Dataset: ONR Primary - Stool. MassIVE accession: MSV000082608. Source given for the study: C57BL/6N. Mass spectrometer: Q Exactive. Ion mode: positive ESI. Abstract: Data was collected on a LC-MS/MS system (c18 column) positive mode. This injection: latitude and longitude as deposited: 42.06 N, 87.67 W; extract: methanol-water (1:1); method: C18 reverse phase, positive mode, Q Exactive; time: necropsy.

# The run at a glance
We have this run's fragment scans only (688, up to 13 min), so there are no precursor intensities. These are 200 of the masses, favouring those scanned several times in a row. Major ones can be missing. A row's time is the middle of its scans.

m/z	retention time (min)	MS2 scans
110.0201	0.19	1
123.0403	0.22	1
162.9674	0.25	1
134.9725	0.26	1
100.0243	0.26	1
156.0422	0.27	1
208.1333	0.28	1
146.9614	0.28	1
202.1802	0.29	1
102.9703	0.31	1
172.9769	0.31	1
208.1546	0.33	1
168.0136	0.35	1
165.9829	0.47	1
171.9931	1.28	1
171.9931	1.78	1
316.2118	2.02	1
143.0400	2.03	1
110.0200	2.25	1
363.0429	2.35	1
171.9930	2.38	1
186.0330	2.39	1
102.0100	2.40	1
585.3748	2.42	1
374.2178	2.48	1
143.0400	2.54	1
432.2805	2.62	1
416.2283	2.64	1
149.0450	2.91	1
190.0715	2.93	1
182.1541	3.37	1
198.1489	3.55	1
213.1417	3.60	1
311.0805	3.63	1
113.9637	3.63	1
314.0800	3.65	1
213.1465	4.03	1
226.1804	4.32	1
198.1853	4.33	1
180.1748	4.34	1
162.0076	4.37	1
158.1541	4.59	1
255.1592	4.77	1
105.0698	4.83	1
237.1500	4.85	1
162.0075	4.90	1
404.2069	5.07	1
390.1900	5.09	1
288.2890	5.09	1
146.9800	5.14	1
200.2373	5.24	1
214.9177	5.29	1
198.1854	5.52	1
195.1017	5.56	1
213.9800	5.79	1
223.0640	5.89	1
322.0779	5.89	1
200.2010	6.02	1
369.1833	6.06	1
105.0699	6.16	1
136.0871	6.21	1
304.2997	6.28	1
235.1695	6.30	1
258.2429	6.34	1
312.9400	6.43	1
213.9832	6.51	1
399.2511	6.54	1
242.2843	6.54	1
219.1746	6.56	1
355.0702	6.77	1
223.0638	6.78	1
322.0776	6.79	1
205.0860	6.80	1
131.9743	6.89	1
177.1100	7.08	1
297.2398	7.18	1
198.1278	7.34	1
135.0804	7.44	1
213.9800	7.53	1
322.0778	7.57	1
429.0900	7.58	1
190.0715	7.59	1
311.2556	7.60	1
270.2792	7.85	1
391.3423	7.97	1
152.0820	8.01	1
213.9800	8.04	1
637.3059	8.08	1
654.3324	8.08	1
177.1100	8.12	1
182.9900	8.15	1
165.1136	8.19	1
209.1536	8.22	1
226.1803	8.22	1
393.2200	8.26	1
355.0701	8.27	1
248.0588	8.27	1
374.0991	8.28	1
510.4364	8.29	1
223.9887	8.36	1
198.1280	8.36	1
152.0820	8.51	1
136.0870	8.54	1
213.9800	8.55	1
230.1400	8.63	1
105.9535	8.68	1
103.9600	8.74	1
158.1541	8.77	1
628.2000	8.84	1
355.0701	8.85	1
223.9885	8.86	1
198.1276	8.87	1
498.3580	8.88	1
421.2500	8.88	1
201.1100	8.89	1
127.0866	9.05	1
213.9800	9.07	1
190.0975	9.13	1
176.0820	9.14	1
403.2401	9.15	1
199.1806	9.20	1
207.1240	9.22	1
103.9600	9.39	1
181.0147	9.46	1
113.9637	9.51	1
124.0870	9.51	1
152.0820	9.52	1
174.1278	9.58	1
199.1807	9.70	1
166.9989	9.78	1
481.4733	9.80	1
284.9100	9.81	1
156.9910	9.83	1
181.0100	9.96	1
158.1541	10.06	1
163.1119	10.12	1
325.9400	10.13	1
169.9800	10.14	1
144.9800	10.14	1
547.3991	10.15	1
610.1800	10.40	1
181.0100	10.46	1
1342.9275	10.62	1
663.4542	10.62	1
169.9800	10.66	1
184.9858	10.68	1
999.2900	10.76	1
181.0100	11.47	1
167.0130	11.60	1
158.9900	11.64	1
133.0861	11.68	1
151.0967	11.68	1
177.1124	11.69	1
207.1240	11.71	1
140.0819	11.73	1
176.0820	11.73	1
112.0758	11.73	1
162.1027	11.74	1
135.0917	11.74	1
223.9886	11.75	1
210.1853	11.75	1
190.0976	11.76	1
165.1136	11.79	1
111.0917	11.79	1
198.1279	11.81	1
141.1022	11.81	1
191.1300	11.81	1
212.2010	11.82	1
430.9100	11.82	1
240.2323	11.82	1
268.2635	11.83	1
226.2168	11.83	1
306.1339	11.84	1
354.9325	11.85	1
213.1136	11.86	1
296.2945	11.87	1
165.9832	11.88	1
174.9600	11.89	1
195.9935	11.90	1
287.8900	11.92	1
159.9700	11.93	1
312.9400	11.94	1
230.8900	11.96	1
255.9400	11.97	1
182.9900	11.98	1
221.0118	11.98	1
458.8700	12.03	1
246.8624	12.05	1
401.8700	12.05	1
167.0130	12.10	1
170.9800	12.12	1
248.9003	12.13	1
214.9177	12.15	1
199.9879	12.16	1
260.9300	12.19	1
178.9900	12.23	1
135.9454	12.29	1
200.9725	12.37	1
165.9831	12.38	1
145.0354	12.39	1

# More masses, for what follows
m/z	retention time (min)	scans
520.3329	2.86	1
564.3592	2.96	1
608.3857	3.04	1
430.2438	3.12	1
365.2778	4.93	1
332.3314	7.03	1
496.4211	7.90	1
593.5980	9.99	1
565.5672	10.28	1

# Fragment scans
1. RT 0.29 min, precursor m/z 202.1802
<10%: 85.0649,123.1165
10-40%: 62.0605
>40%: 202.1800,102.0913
[M+H]+ of C11H23NO2, probably 4-Hydroxy-1-(2-hydroxyethyl)-2,2,6,6-tetramethylpiperidine, CC1(C)CC(O)CC(C)(C)N1CCO. Class: Piperidines.
Chance of each structure for C11H23NO2 [M+H]+: 4-Hydroxy-1-(2-hydroxyethyl)-2,2,6,6-tetramethylpiperidine, CC1(C)CC(O)CC(C)(C)N1CCO, p=0.78; 1-(2-hydroxyethyl)-2,2,5,6-tetramethylpiperidin-4-ol, CC1C(O)CC(C)(C)N(CCO)C1C, p=0.04; 1-(2-hydroxyethyl)-2,2,5,5-tetramethylpiperidin-4-ol, CC1(C)CN(CCO)C(C)(C)CC1O, p=0.04; none of these, p=0.14
Peaks: 62.0605 = C2H8NO+ (loss of C9H16O); 85.0649 = C5H9O+ (loss of C6H15NO); 102.0913 = C5H12NO+ (loss of C6H12O); 202.1800 = C11H24NO2+ (precursor)

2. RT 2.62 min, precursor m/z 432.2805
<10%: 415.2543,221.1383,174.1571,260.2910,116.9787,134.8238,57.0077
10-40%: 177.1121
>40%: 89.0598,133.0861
[M+NH4]+ of C18H38O10, probably Nonaethylene glycol, OCCOCCOCCOCCOCCOCCOCCOCCOCCO. Class: Organooxygen compounds.
Chance of each structure for C18H38O10 [M+NH4]+: Nonaethylene glycol, OCCOCCOCCOCCOCCOCCOCCOCCOCCO, p=0.87; none of these, p=0.13
Peaks: 89.0598 = C4H9O2+; 133.0861 = C6H13O3+; 177.1121 = C8H17O4+; 415.2543 = C18H39O10+ (loss of NH3)

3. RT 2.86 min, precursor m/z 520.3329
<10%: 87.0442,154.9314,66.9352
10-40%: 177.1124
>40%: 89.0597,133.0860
Best structure, with high confidence: undecaethylene glycol, OCCOCCOCCOCCOCCOCCOCCOCCOCCOCCOCCO (C22H46O12, [M+NH4]+). Class: Organooxygen compounds.
Chance of each structure for C22H46O12 [M+NH4]+: undecaethylene glycol, OCCOCCOCCOCCOCCOCCOCCOCCOCCOCCOCCO, p=0.96; none of these, p=0.04
Peaks: 87.0442 = C4H7O2+; 89.0597 = C4H9O2+; 133.0860 = C6H13O3+; 177.1124 = C8H17O4+

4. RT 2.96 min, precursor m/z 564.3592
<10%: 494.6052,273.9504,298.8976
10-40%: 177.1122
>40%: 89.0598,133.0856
Best structure, with high confidence: dodecaethylene glycol, OCCOCCOCCOCCOCCOCCOCCOCCOCCOCCOCCOCCO (C24H50O13, [M+NH4]+). Class: Organooxygen compounds.
Chance of each structure for C24H50O13 [M+NH4]+: dodecaethylene glycol, OCCOCCOCCOCCOCCOCCOCCOCCOCCOCCOCCOCCO, p=0.95; none of these, p=0.05
Peaks: 89.0598 = C4H9O2+; 133.0856 = C6H13O3+; 177.1122 = C8H17O4+

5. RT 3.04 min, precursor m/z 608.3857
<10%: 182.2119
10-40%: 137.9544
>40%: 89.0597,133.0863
Best structure, with high confidence: HO-PEG13-OH, OCCOCCOCCOCCOCCOCCOCCOCCOCCOCCOCCOCCOCCO (C26H54O14, [M+NH4]+). Class: Organooxygen compounds.
Chance of each structure for C26H54O14 [M+NH4]+: HO-PEG13-OH, OCCOCCOCCOCCOCCOCCOCCOCCOCCOCCOCCOCCOCCO, p=1.00; none of these, p=0.00
Peaks: 89.0597 = C4H9O2+; 133.0863 = C6H13O3+

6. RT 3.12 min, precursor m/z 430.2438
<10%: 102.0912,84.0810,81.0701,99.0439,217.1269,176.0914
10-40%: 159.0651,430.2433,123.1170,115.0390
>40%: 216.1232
[M+H]+ of C21H35NO8, probably COC(=O)CCC(=O)OCCN1C(C)(C)CC(OC(=O)CCC(=O)OC)CC1(C)C. Class: Carboxylic acids and derivatives.
Chance of each structure for C21H35NO8 [M+H]+: COC(=O)CCC(=O)OCCN1C(C)(C)CC(OC(=O)CCC(=O)OC)CC1(C)C, p=0.78; none of these, p=0.22
Peaks: 81.0701 = C6H9+; 84.0810 = C5H10N+ tetrahydropyridinium (piperidine type); 99.0439 = C5H7O2+; 102.0912 = C5H12NO+; 115.0390 = C5H7O3+; 123.1170 = C9H15+; 159.0651 = C7H11O4+; 216.1232 = C10H18NO4+; 430.2433 = C21H36NO8+ (precursor)

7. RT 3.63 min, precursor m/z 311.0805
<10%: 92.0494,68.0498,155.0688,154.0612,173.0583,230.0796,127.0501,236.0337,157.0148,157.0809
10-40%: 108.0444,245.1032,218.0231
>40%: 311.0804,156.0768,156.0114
[M+H]+ of Sulfadimethoxine (C12H14N4O4S); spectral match. c1cc(S(=O)(=O)Nc2cc(OC)nc(OC)n2)ccc1N Ambiguous: Sulfadoxine (COc1ncnc(NS(=O)(=O)c2ccc(N)cc2)c1OC) fits too. Class: Benzene and substituted derivatives.
Peaks: 92.0494 = C6H6N+; 108.0444 = C6H6NO+; 127.0501 = C5H7N2O2+ (loss of C7H8N2O2S); 154.0612 = C6H8N3O2+ (loss of C6H7NO2S); 156.0114 = C6H6NO2S+ (loss of C6H9N3O2); 156.0768 = C6H10N3O2+ (loss of C6H5NO2S); 218.0231 = C6H8N3O4S+ (loss of C6H7N); 245.1032 = C12H13N4O2+ (loss of H2O2S); 311.0804 = C12H15N4O4S+ (precursor)

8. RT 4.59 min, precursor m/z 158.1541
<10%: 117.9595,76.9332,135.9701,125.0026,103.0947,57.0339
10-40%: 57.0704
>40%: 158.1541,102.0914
C9H20NO+; most likely C9H19NO as [M+H]+. No structure assigned.
Peaks: 57.0704 = C4H9+ (loss of C5H11NO); 102.0914 = C5H12NO+ (loss of C4H8); 158.1541 = C9H20NO+ (precursor)

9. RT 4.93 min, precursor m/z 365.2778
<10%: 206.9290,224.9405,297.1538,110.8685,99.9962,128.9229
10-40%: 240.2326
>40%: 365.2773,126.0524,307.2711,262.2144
Lauramidopropyl betaine, CCCCCCCCCCCC(=O)NCCC[N+](C)(C)CC(=O)[O-] or a close isomer (C19H38N2O3, [M+Na]+). Class: Carboxylic acids and derivatives.
Peaks: 126.0524 = C4H9NNaO2+; 240.2326 = C15H30NO+ (loss of C4H8NNaO2); 262.2144 = C15H29NNaO+ (loss of C4H9NO2); 307.2711 = C17H36N2NaO+ (loss of C2H2O2); 365.2773 = C19H38N2NaO3+ (precursor)

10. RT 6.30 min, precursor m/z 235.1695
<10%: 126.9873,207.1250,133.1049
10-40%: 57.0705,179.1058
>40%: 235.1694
[M+H]+ of C15H22O2; a weak lead is 3,5-Ditert-butyl-4-hydroxybenzaldehyde, CC(C)(C)c1cc(C=O)cc(C(C)(C)C)c1O or something close to it.
Chance of each structure for C15H22O2 [M+H]+: 3,5-Ditert-butyl-4-hydroxybenzaldehyde, CC(C)(C)c1cc(C=O)cc(C(C)(C)C)c1O, p=0.41; 3,5-Di-tert-butylsalicylaldehyde, CC(C)(C)c1cc(C=O)c(O)c(C(C)(C)C)c1, p=0.10; none of these, p=0.49
Peaks: 57.0705 = C4H9+ (loss of C11H14O2); 179.1058 = C11H15O2+ (loss of C4H8); 235.1694 = C15H23O2+ (precursor)

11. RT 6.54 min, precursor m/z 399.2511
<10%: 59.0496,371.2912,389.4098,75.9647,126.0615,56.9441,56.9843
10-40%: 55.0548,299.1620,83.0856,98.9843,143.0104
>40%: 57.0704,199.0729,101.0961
Best structure, with high confidence: Tri(butoxyethyl)phosphate, CCCCOCCOP(=O)(OCCOCCCC)OCCOCCCC (C18H39O7P, [M+H]+). Class: Organic phosphoric acids and derivatives.
Chance of each structure for C18H39O7P [M+H]+: Tri(butoxyethyl)phosphate, CCCCOCCOP(=O)(OCCOCCCC)OCCOCCCC, p=0.97; none of these, p=0.03
Peaks: 55.0548 = C4H7+; 57.0704 = C4H9+; 59.0496 = C3H7O+; 83.0856 = C6H11+; 98.9843 = H4O4P+; 101.0961 = C6H13O+; 143.0104 = C2H8O5P+; 199.0729 = C6H16O5P+; 299.1620 = C12H28O6P+ (loss of C6H12O)

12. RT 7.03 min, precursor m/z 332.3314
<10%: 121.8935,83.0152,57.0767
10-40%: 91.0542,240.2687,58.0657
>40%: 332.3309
Benzyl-dimethyl-tetradecylammonium, CCCCCCCCCCCCCC[N+](C)(C)Cc1ccccc1 or a close isomer (C23H42N, [M]+). Class: Benzene and substituted derivatives.
Peaks: 58.0657 = C3H8N+; 91.0542 = C7H7+; 240.2687 = C16H34N+ (loss of C7H8); 332.3309 = C23H42N+ (precursor)

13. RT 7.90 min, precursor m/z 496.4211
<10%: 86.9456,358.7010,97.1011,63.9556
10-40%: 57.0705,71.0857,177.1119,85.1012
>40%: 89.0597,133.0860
[M+NH4]+ of C26H54O7; a weak lead is 3,6,9,12,15,18-Hexaoxadotriacontan-1-ol, CCCCCCCCCCCCCCOCCOCCOCCOCCOCCOCCO or something close to it. Class: Organooxygen compounds.
Peaks: 57.0705 = C4H9+; 71.0857 = C5H11+; 85.1012 = C6H13+; 97.1011 = C7H13+

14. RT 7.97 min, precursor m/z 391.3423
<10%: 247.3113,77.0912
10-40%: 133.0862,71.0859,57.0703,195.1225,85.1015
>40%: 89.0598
[M+H]+ of C22H46O5; a weak lead is 2-[2-[2-(2-tetradecoxyethoxy)ethoxy]ethoxy]ethanol, CCCCCCCCCCCCCCOCCOCCOCCOCCO or something close to it. Class: Organooxygen compounds.
Peaks: 57.0703 = C4H9+; 71.0859 = C5H11+; 85.1015 = C6H13+; 195.1225 = C8H19O5+ (loss of C14H28)

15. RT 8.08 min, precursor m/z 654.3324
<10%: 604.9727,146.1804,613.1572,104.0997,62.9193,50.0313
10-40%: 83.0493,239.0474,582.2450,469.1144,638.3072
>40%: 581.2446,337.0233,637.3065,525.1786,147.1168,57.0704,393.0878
[M+NH4]+ of C33H50O8P2; best candidate, uncertain: CC(C)(C)c1ccc(OP2(=O)OCC3(CO2)COP(=O)(Oc2ccc(C(C)(C)C)cc2C(C)(C)C)OC3)c(C(C)(C)C)c1.
Chance of each structure for C33H50O8P2 [M+NH4]+: CC(C)(C)c1ccc(OP2(=O)OCC3(CO2)COP(=O)(Oc2ccc(C(C)(C)C)cc2C(C)(C)C)OC3)c(C(C)(C)C)c1, p=0.64; none of these, p=0.36
Peaks: 57.0704 = C4H9+; 83.0493 = C5H7O+; 147.1168 = C11H15+; 239.0474 = C11H12O4P+; 337.0233 = C11H15O8P2+; 393.0878 = C15H23O8P2+; 525.1786 = C25H35O8P2+ (loss of C8H19N); 581.2446 = C29H43O8P2+ (loss of C4H11N); 637.3065 = C33H51O8P2+ (loss of NH3)

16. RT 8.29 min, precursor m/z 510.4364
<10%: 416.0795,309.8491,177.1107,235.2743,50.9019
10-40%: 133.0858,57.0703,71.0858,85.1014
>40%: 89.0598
[M+NH4]+ of C27H56O7; a weak lead is CCCCCCCCCCCCCCCOCCOCCOCCOCCOCCOCCO or something close to it. Class: Organooxygen compounds.
Peaks: 57.0703 = C4H9+; 71.0858 = C5H11+; 85.1014 = C6H13+

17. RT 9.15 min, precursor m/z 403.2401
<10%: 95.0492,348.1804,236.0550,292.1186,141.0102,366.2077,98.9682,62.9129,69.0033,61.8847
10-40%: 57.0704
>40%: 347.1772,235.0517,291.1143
C24H36O3P+; most likely C24H35O3P as [M+H]+. No structure assigned. Class: Benzene and substituted derivatives.
Chance of each structure for C24H35O3P [M+H]+: CC(C)(C)c1ccc(OP(O)Oc2ccc(C(C)(C)C)cc2C(C)(C)C)cc1, p=0.12; CC(C)(C)c1ccc(OP(O)Oc2ccccc2C(C)(C)C)c(C(C)(C)C)c1, p=0.09; CCCCOP(Oc1ccc(C(C)(C)C)cc1)Oc1ccc(C(C)(C)C)cc1 (in silico), p=0.04; none of these, p=0.75
Peaks: 57.0704 = C4H9+; 235.0517 = C12H12O3P+ (loss of C12H24); 291.1143 = C16H20O3P+ (loss of C8H16); 347.1772 = C20H28O3P+ (loss of C4H8)

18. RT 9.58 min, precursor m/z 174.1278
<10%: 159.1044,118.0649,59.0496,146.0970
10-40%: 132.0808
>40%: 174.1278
[M+H]+ of C12H15N; best candidate, uncertain: 2,2,4-Trimethyl-1,2-dihydroquinoline, CC1=CC(C)(C)Nc2ccccc21.
Chance of each structure for C12H15N [M+H]+: 2,2,4-Trimethyl-1,2-dihydroquinoline, CC1=CC(C)(C)Nc2ccccc21, p=0.65; none of these, p=0.35
Peaks: 118.0649 = C8H8N+ (loss of C4H8); 132.0808 = C9H10N+ (loss of C3H6); 146.0970 = C10H12N+ (loss of C2H4); 159.1044 = C11H13N+•; 174.1278 = C12H16N+ (precursor)

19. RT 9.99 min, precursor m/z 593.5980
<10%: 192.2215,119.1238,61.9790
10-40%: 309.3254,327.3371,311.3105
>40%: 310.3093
[M+H]+ of C38H76N2O2; probably CCCCCCCCCCCCCCCCCC(=O)NCCNC(=O)CCCCCCCCCCCCCCCCC or a near isomer. Class: Fatty Acyls.
Peaks: 309.3254 = C20H41N2+; 310.3093 = C20H40NO+; 327.3371 = C20H43N2O+

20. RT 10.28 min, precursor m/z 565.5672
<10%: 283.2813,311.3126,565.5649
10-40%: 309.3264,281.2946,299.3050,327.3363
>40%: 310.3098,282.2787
[M+H]+ of C36H72N2O2; probably N-[2-(hexadecanoylamino)ethyl]octadecanamide, CCCCCCCCCCCCCCCCCC(=O)NCCNC(=O)CCCCCCCCCCCCCCC or a near isomer. Class: Fatty Acyls.
Peaks: 281.2946 = C18H37N2+; 282.2787 = C18H36NO+; 299.3050 = C18H39N2O+; 309.3264 = C20H41N2+; 310.3098 = C20H40NO+; 327.3363 = C20H43N2O+; 565.5649 = C36H73N2O2+ (precursor)

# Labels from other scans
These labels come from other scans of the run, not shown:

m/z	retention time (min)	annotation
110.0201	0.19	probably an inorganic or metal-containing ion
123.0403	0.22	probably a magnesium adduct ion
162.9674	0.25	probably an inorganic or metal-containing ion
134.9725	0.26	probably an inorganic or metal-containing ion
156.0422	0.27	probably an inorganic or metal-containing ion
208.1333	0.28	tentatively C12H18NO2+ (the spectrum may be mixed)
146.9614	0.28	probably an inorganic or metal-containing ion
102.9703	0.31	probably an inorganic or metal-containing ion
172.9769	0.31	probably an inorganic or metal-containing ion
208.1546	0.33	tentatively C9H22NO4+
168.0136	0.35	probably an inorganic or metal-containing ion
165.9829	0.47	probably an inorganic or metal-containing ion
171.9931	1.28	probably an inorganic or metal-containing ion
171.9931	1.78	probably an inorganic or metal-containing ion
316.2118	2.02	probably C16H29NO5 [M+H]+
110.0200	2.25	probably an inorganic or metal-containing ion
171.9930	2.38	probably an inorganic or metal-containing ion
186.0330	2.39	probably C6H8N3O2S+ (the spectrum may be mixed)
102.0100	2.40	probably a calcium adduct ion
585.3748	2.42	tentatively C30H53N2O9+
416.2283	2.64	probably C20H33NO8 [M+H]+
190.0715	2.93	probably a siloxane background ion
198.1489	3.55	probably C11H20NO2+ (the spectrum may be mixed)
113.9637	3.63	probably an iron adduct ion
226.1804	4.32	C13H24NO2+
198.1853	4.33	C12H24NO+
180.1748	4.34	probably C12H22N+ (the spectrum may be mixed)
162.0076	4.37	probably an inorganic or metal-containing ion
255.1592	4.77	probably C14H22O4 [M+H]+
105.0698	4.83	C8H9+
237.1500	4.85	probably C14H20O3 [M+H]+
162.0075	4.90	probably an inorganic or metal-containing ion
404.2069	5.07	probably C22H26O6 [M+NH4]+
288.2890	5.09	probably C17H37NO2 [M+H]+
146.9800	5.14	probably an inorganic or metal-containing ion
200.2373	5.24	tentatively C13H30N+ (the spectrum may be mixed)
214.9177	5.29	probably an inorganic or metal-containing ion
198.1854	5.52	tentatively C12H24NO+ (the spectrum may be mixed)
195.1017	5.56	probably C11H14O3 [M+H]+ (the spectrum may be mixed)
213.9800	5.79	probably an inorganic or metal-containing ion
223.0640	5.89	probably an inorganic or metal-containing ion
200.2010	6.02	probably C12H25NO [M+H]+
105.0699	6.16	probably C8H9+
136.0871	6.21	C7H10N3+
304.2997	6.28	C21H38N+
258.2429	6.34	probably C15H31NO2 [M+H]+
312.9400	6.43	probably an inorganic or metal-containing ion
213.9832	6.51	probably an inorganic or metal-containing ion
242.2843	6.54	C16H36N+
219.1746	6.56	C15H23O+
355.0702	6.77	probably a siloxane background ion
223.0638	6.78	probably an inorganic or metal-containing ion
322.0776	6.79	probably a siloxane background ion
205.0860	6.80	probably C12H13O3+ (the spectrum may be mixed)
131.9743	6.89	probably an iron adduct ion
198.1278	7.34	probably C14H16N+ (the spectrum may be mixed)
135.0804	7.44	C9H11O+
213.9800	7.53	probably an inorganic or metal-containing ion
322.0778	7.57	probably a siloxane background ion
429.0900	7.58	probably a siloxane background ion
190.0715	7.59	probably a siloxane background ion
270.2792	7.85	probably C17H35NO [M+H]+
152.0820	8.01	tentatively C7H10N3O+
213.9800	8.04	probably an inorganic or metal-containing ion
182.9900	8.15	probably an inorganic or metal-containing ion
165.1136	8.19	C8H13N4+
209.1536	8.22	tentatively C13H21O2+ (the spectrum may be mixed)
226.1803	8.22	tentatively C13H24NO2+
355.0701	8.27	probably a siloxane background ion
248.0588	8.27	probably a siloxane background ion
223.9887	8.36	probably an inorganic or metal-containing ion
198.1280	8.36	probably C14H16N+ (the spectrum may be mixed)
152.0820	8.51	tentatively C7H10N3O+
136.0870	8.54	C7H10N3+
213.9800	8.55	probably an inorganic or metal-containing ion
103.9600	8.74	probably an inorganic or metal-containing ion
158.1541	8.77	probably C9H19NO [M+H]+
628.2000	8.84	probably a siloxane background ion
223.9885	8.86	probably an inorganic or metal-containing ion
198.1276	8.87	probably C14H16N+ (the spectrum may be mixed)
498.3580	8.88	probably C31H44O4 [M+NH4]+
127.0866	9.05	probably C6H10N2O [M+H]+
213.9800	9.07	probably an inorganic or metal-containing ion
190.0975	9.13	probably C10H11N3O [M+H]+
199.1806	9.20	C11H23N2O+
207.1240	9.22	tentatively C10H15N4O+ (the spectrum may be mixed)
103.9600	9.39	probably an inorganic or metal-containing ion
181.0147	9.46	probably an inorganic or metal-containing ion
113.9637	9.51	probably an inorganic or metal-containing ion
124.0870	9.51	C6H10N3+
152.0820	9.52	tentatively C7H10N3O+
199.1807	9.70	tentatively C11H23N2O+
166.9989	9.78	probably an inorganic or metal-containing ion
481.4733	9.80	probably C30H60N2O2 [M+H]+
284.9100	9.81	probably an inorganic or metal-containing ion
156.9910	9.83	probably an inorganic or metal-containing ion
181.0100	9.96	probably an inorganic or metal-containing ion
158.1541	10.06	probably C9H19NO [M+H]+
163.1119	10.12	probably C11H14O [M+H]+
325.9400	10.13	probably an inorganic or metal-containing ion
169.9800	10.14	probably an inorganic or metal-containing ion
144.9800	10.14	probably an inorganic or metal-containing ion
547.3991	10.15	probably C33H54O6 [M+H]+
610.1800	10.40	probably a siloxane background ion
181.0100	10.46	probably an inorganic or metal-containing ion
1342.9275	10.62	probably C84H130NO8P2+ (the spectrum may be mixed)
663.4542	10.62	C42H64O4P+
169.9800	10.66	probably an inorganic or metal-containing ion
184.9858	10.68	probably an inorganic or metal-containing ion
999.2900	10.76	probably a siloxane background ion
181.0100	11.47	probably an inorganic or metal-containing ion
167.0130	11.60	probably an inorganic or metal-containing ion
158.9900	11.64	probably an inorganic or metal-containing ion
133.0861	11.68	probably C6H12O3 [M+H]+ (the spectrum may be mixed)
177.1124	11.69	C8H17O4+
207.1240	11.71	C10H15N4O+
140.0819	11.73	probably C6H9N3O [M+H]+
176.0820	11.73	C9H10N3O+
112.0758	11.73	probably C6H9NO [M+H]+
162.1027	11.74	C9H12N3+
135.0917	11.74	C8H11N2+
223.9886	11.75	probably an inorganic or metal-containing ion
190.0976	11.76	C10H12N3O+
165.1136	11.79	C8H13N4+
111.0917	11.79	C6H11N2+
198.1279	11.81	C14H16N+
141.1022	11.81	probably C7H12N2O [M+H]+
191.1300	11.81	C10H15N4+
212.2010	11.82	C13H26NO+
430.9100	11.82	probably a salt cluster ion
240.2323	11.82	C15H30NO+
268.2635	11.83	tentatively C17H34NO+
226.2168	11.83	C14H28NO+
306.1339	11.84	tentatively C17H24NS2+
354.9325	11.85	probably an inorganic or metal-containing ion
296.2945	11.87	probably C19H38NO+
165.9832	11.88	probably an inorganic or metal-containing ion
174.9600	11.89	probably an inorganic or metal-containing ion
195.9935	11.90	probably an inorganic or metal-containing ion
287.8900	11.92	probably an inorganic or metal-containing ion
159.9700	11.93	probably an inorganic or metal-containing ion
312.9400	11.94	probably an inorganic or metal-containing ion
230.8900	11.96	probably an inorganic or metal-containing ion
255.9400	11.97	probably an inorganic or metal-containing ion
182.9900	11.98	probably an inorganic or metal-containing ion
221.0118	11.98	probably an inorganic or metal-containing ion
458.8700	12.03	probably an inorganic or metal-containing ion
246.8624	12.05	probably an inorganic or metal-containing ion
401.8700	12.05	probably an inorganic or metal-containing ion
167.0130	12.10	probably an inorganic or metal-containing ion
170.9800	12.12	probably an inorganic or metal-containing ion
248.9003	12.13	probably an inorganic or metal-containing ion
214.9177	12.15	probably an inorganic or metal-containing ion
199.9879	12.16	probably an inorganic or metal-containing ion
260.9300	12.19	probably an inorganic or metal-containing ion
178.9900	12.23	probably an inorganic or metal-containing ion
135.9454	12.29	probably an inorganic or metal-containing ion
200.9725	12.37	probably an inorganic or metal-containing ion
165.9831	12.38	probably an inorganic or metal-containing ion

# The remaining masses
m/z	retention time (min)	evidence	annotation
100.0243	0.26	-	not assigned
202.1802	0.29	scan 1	likely 4-Hydroxy-1-(2-hydroxyethyl)-2,2,6,6-tetramethylpiperidine, C11H23NO2 [M+H]+, usually a lab contaminant
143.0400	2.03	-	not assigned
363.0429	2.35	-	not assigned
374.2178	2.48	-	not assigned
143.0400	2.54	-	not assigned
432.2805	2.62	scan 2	likely Nonaethylene glycol, C18H38O10 [M+NH4]+, usually a lab contaminant
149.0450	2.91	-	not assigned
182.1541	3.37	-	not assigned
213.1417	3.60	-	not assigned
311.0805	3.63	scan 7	putatively Sulfadimethoxine or an isomer, C12H14N4O4S [M+H]+, often an added standard
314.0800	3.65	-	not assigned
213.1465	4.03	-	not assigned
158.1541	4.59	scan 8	probably C9H19NO [M+H]+
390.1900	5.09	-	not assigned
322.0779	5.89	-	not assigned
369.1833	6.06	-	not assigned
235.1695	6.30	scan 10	tentatively 3,5-Ditert-butyl-4-hydroxybenzaldehyde or an isomer, C15H22O2 [M+H]+, usually a lab contaminant
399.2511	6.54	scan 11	Tri(butoxyethyl)phosphate, C18H39O7P [M+H]+, usually a lab contaminant
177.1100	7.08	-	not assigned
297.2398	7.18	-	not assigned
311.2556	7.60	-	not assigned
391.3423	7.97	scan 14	tentatively 2-[2-[2-(2-tetradecoxyethoxy)ethoxy]ethoxy]ethanol or an isomer, C22H46O5 [M+H]+, usually a lab contaminant
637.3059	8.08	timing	probably [M+H]+ of the molecule that gives 654.3324 (C33H50O8P2), usually a lab contaminant
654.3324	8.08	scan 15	tentatively CC(C)(C)c1ccc(OP2(=O)OCC3(CO2)COP(=O)(Oc2ccc(C(C)(C)C)cc2C(C)(C)C)OC3)c(C(C)(C)C)c1, C33H50O8P2 [M+NH4]+, usually a lab contaminant
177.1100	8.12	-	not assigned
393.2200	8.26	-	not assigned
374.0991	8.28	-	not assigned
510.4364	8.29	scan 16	tentatively CCCCCCCCCCCCCCCOCCOCCOCCOCCOCCOCCO or an isomer, C27H56O7 [M+NH4]+, usually a lab contaminant
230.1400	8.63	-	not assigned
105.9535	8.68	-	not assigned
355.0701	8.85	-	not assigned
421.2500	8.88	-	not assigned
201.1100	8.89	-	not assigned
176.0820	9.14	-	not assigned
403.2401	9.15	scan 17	probably C24H35O3P [M+H]+
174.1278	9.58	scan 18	tentatively 2,2,4-Trimethyl-1,2-dihydroquinoline, C12H15N [M+H]+, usually a lab contaminant
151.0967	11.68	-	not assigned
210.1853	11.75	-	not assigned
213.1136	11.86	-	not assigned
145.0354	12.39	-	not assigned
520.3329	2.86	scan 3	undecaethylene glycol, C22H46O12 [M+NH4]+, usually a lab contaminant
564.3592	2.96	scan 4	dodecaethylene glycol, C24H50O13 [M+NH4]+, usually a lab contaminant
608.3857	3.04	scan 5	HO-PEG13-OH, C26H54O14 [M+NH4]+, usually a lab contaminant
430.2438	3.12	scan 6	likely COC(=O)CCC(=O)OCCN1C(C)(C)CC(OC(=O)CCC(=O)OC)CC1(C)C, C21H35NO8 [M+H]+, usually a lab contaminant
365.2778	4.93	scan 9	Lauramidopropyl betaine or an isomer, C19H38N2O3 [M+Na]+, usually a lab contaminant
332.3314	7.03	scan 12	Benzyl-dimethyl-tetradecylammonium or an isomer, C23H42N [M]+, usually a lab contaminant
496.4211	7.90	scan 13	tentatively 3,6,9,12,15,18-Hexaoxadotriacontan-1-ol or an isomer, C26H54O7 [M+NH4]+, usually a lab contaminant
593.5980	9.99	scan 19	likely CCCCCCCCCCCCCCCCCC(=O)NCCNC(=O)CCCCCCCCCCCCCCCCC or an isomer, C38H76N2O2 [M+H]+, usually a lab contaminant
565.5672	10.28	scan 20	likely N-[2-(hexadecanoylamino)ethyl]octadecanamide or an isomer, C36H72N2O2 [M+H]+, usually a lab contaminant

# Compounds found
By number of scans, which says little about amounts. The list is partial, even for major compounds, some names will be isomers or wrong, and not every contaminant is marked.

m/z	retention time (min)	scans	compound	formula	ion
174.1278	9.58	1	tentatively 2,2,4-Trimethyl-1,2-dihydroquinoline, usually a lab contaminant	C12H15N	[M+H]+
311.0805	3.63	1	putatively Sulfadimethoxine or an isomer, often an added standard	C12H14N4O4S	[M+H]+
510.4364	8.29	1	tentatively CCCCCCCCCCCCCCCOCCOCCOCCOCCOCCOCCO or an isomer, usually a lab contaminant	C27H56O7	[M+NH4]+
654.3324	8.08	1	tentatively CC(C)(C)c1ccc(OP2(=O)OCC3(CO2)COP(=O)(Oc2ccc(C(C)(C)C)cc2C(C)(C)C)OC3)c(C(C)(C)C)c1, usually a lab contaminant	C33H50O8P2	[M+NH4]+
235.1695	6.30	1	tentatively 3,5-Ditert-butyl-4-hydroxybenzaldehyde or an isomer, usually a lab contaminant	C15H22O2	[M+H]+
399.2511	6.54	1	Tri(butoxyethyl)phosphate, usually a lab contaminant	C18H39O7P	[M+H]+
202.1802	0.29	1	likely 4-Hydroxy-1-(2-hydroxyethyl)-2,2,6,6-tetramethylpiperidine, usually a lab contaminant	C11H23NO2	[M+H]+
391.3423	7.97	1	tentatively 2-[2-[2-(2-tetradecoxyethoxy)ethoxy]ethoxy]ethanol or an isomer, usually a lab contaminant	C22H46O5	[M+H]+
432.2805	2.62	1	likely Nonaethylene glycol, usually a lab contaminant	C18H38O10	[M+NH4]+
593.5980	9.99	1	likely CCCCCCCCCCCCCCCCCC(=O)NCCNC(=O)CCCCCCCCCCCCCCCCC or an isomer, usually a lab contaminant	C38H76N2O2	[M+H]+
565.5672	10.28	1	likely N-[2-(hexadecanoylamino)ethyl]octadecanamide or an isomer, usually a lab contaminant	C36H72N2O2	[M+H]+
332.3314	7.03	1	Benzyl-dimethyl-tetradecylammonium or an isomer, usually a lab contaminant	C23H42N	[M]+
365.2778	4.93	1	Lauramidopropyl betaine or an isomer, usually a lab contaminant	C19H38N2O3	[M+Na]+
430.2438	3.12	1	likely COC(=O)CCC(=O)OCCN1C(C)(C)CC(OC(=O)CCC(=O)OC)CC1(C)C, usually a lab contaminant	C21H35NO8	[M+H]+
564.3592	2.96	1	dodecaethylene glycol, usually a lab contaminant	C24H50O13	[M+NH4]+
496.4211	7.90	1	tentatively 3,6,9,12,15,18-Hexaoxadotriacontan-1-ol or an isomer, usually a lab contaminant	C26H54O7	[M+NH4]+
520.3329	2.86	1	undecaethylene glycol, usually a lab contaminant	C22H46O12	[M+NH4]+
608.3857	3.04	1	HO-PEG13-OH, usually a lab contaminant	C26H54O14	[M+NH4]+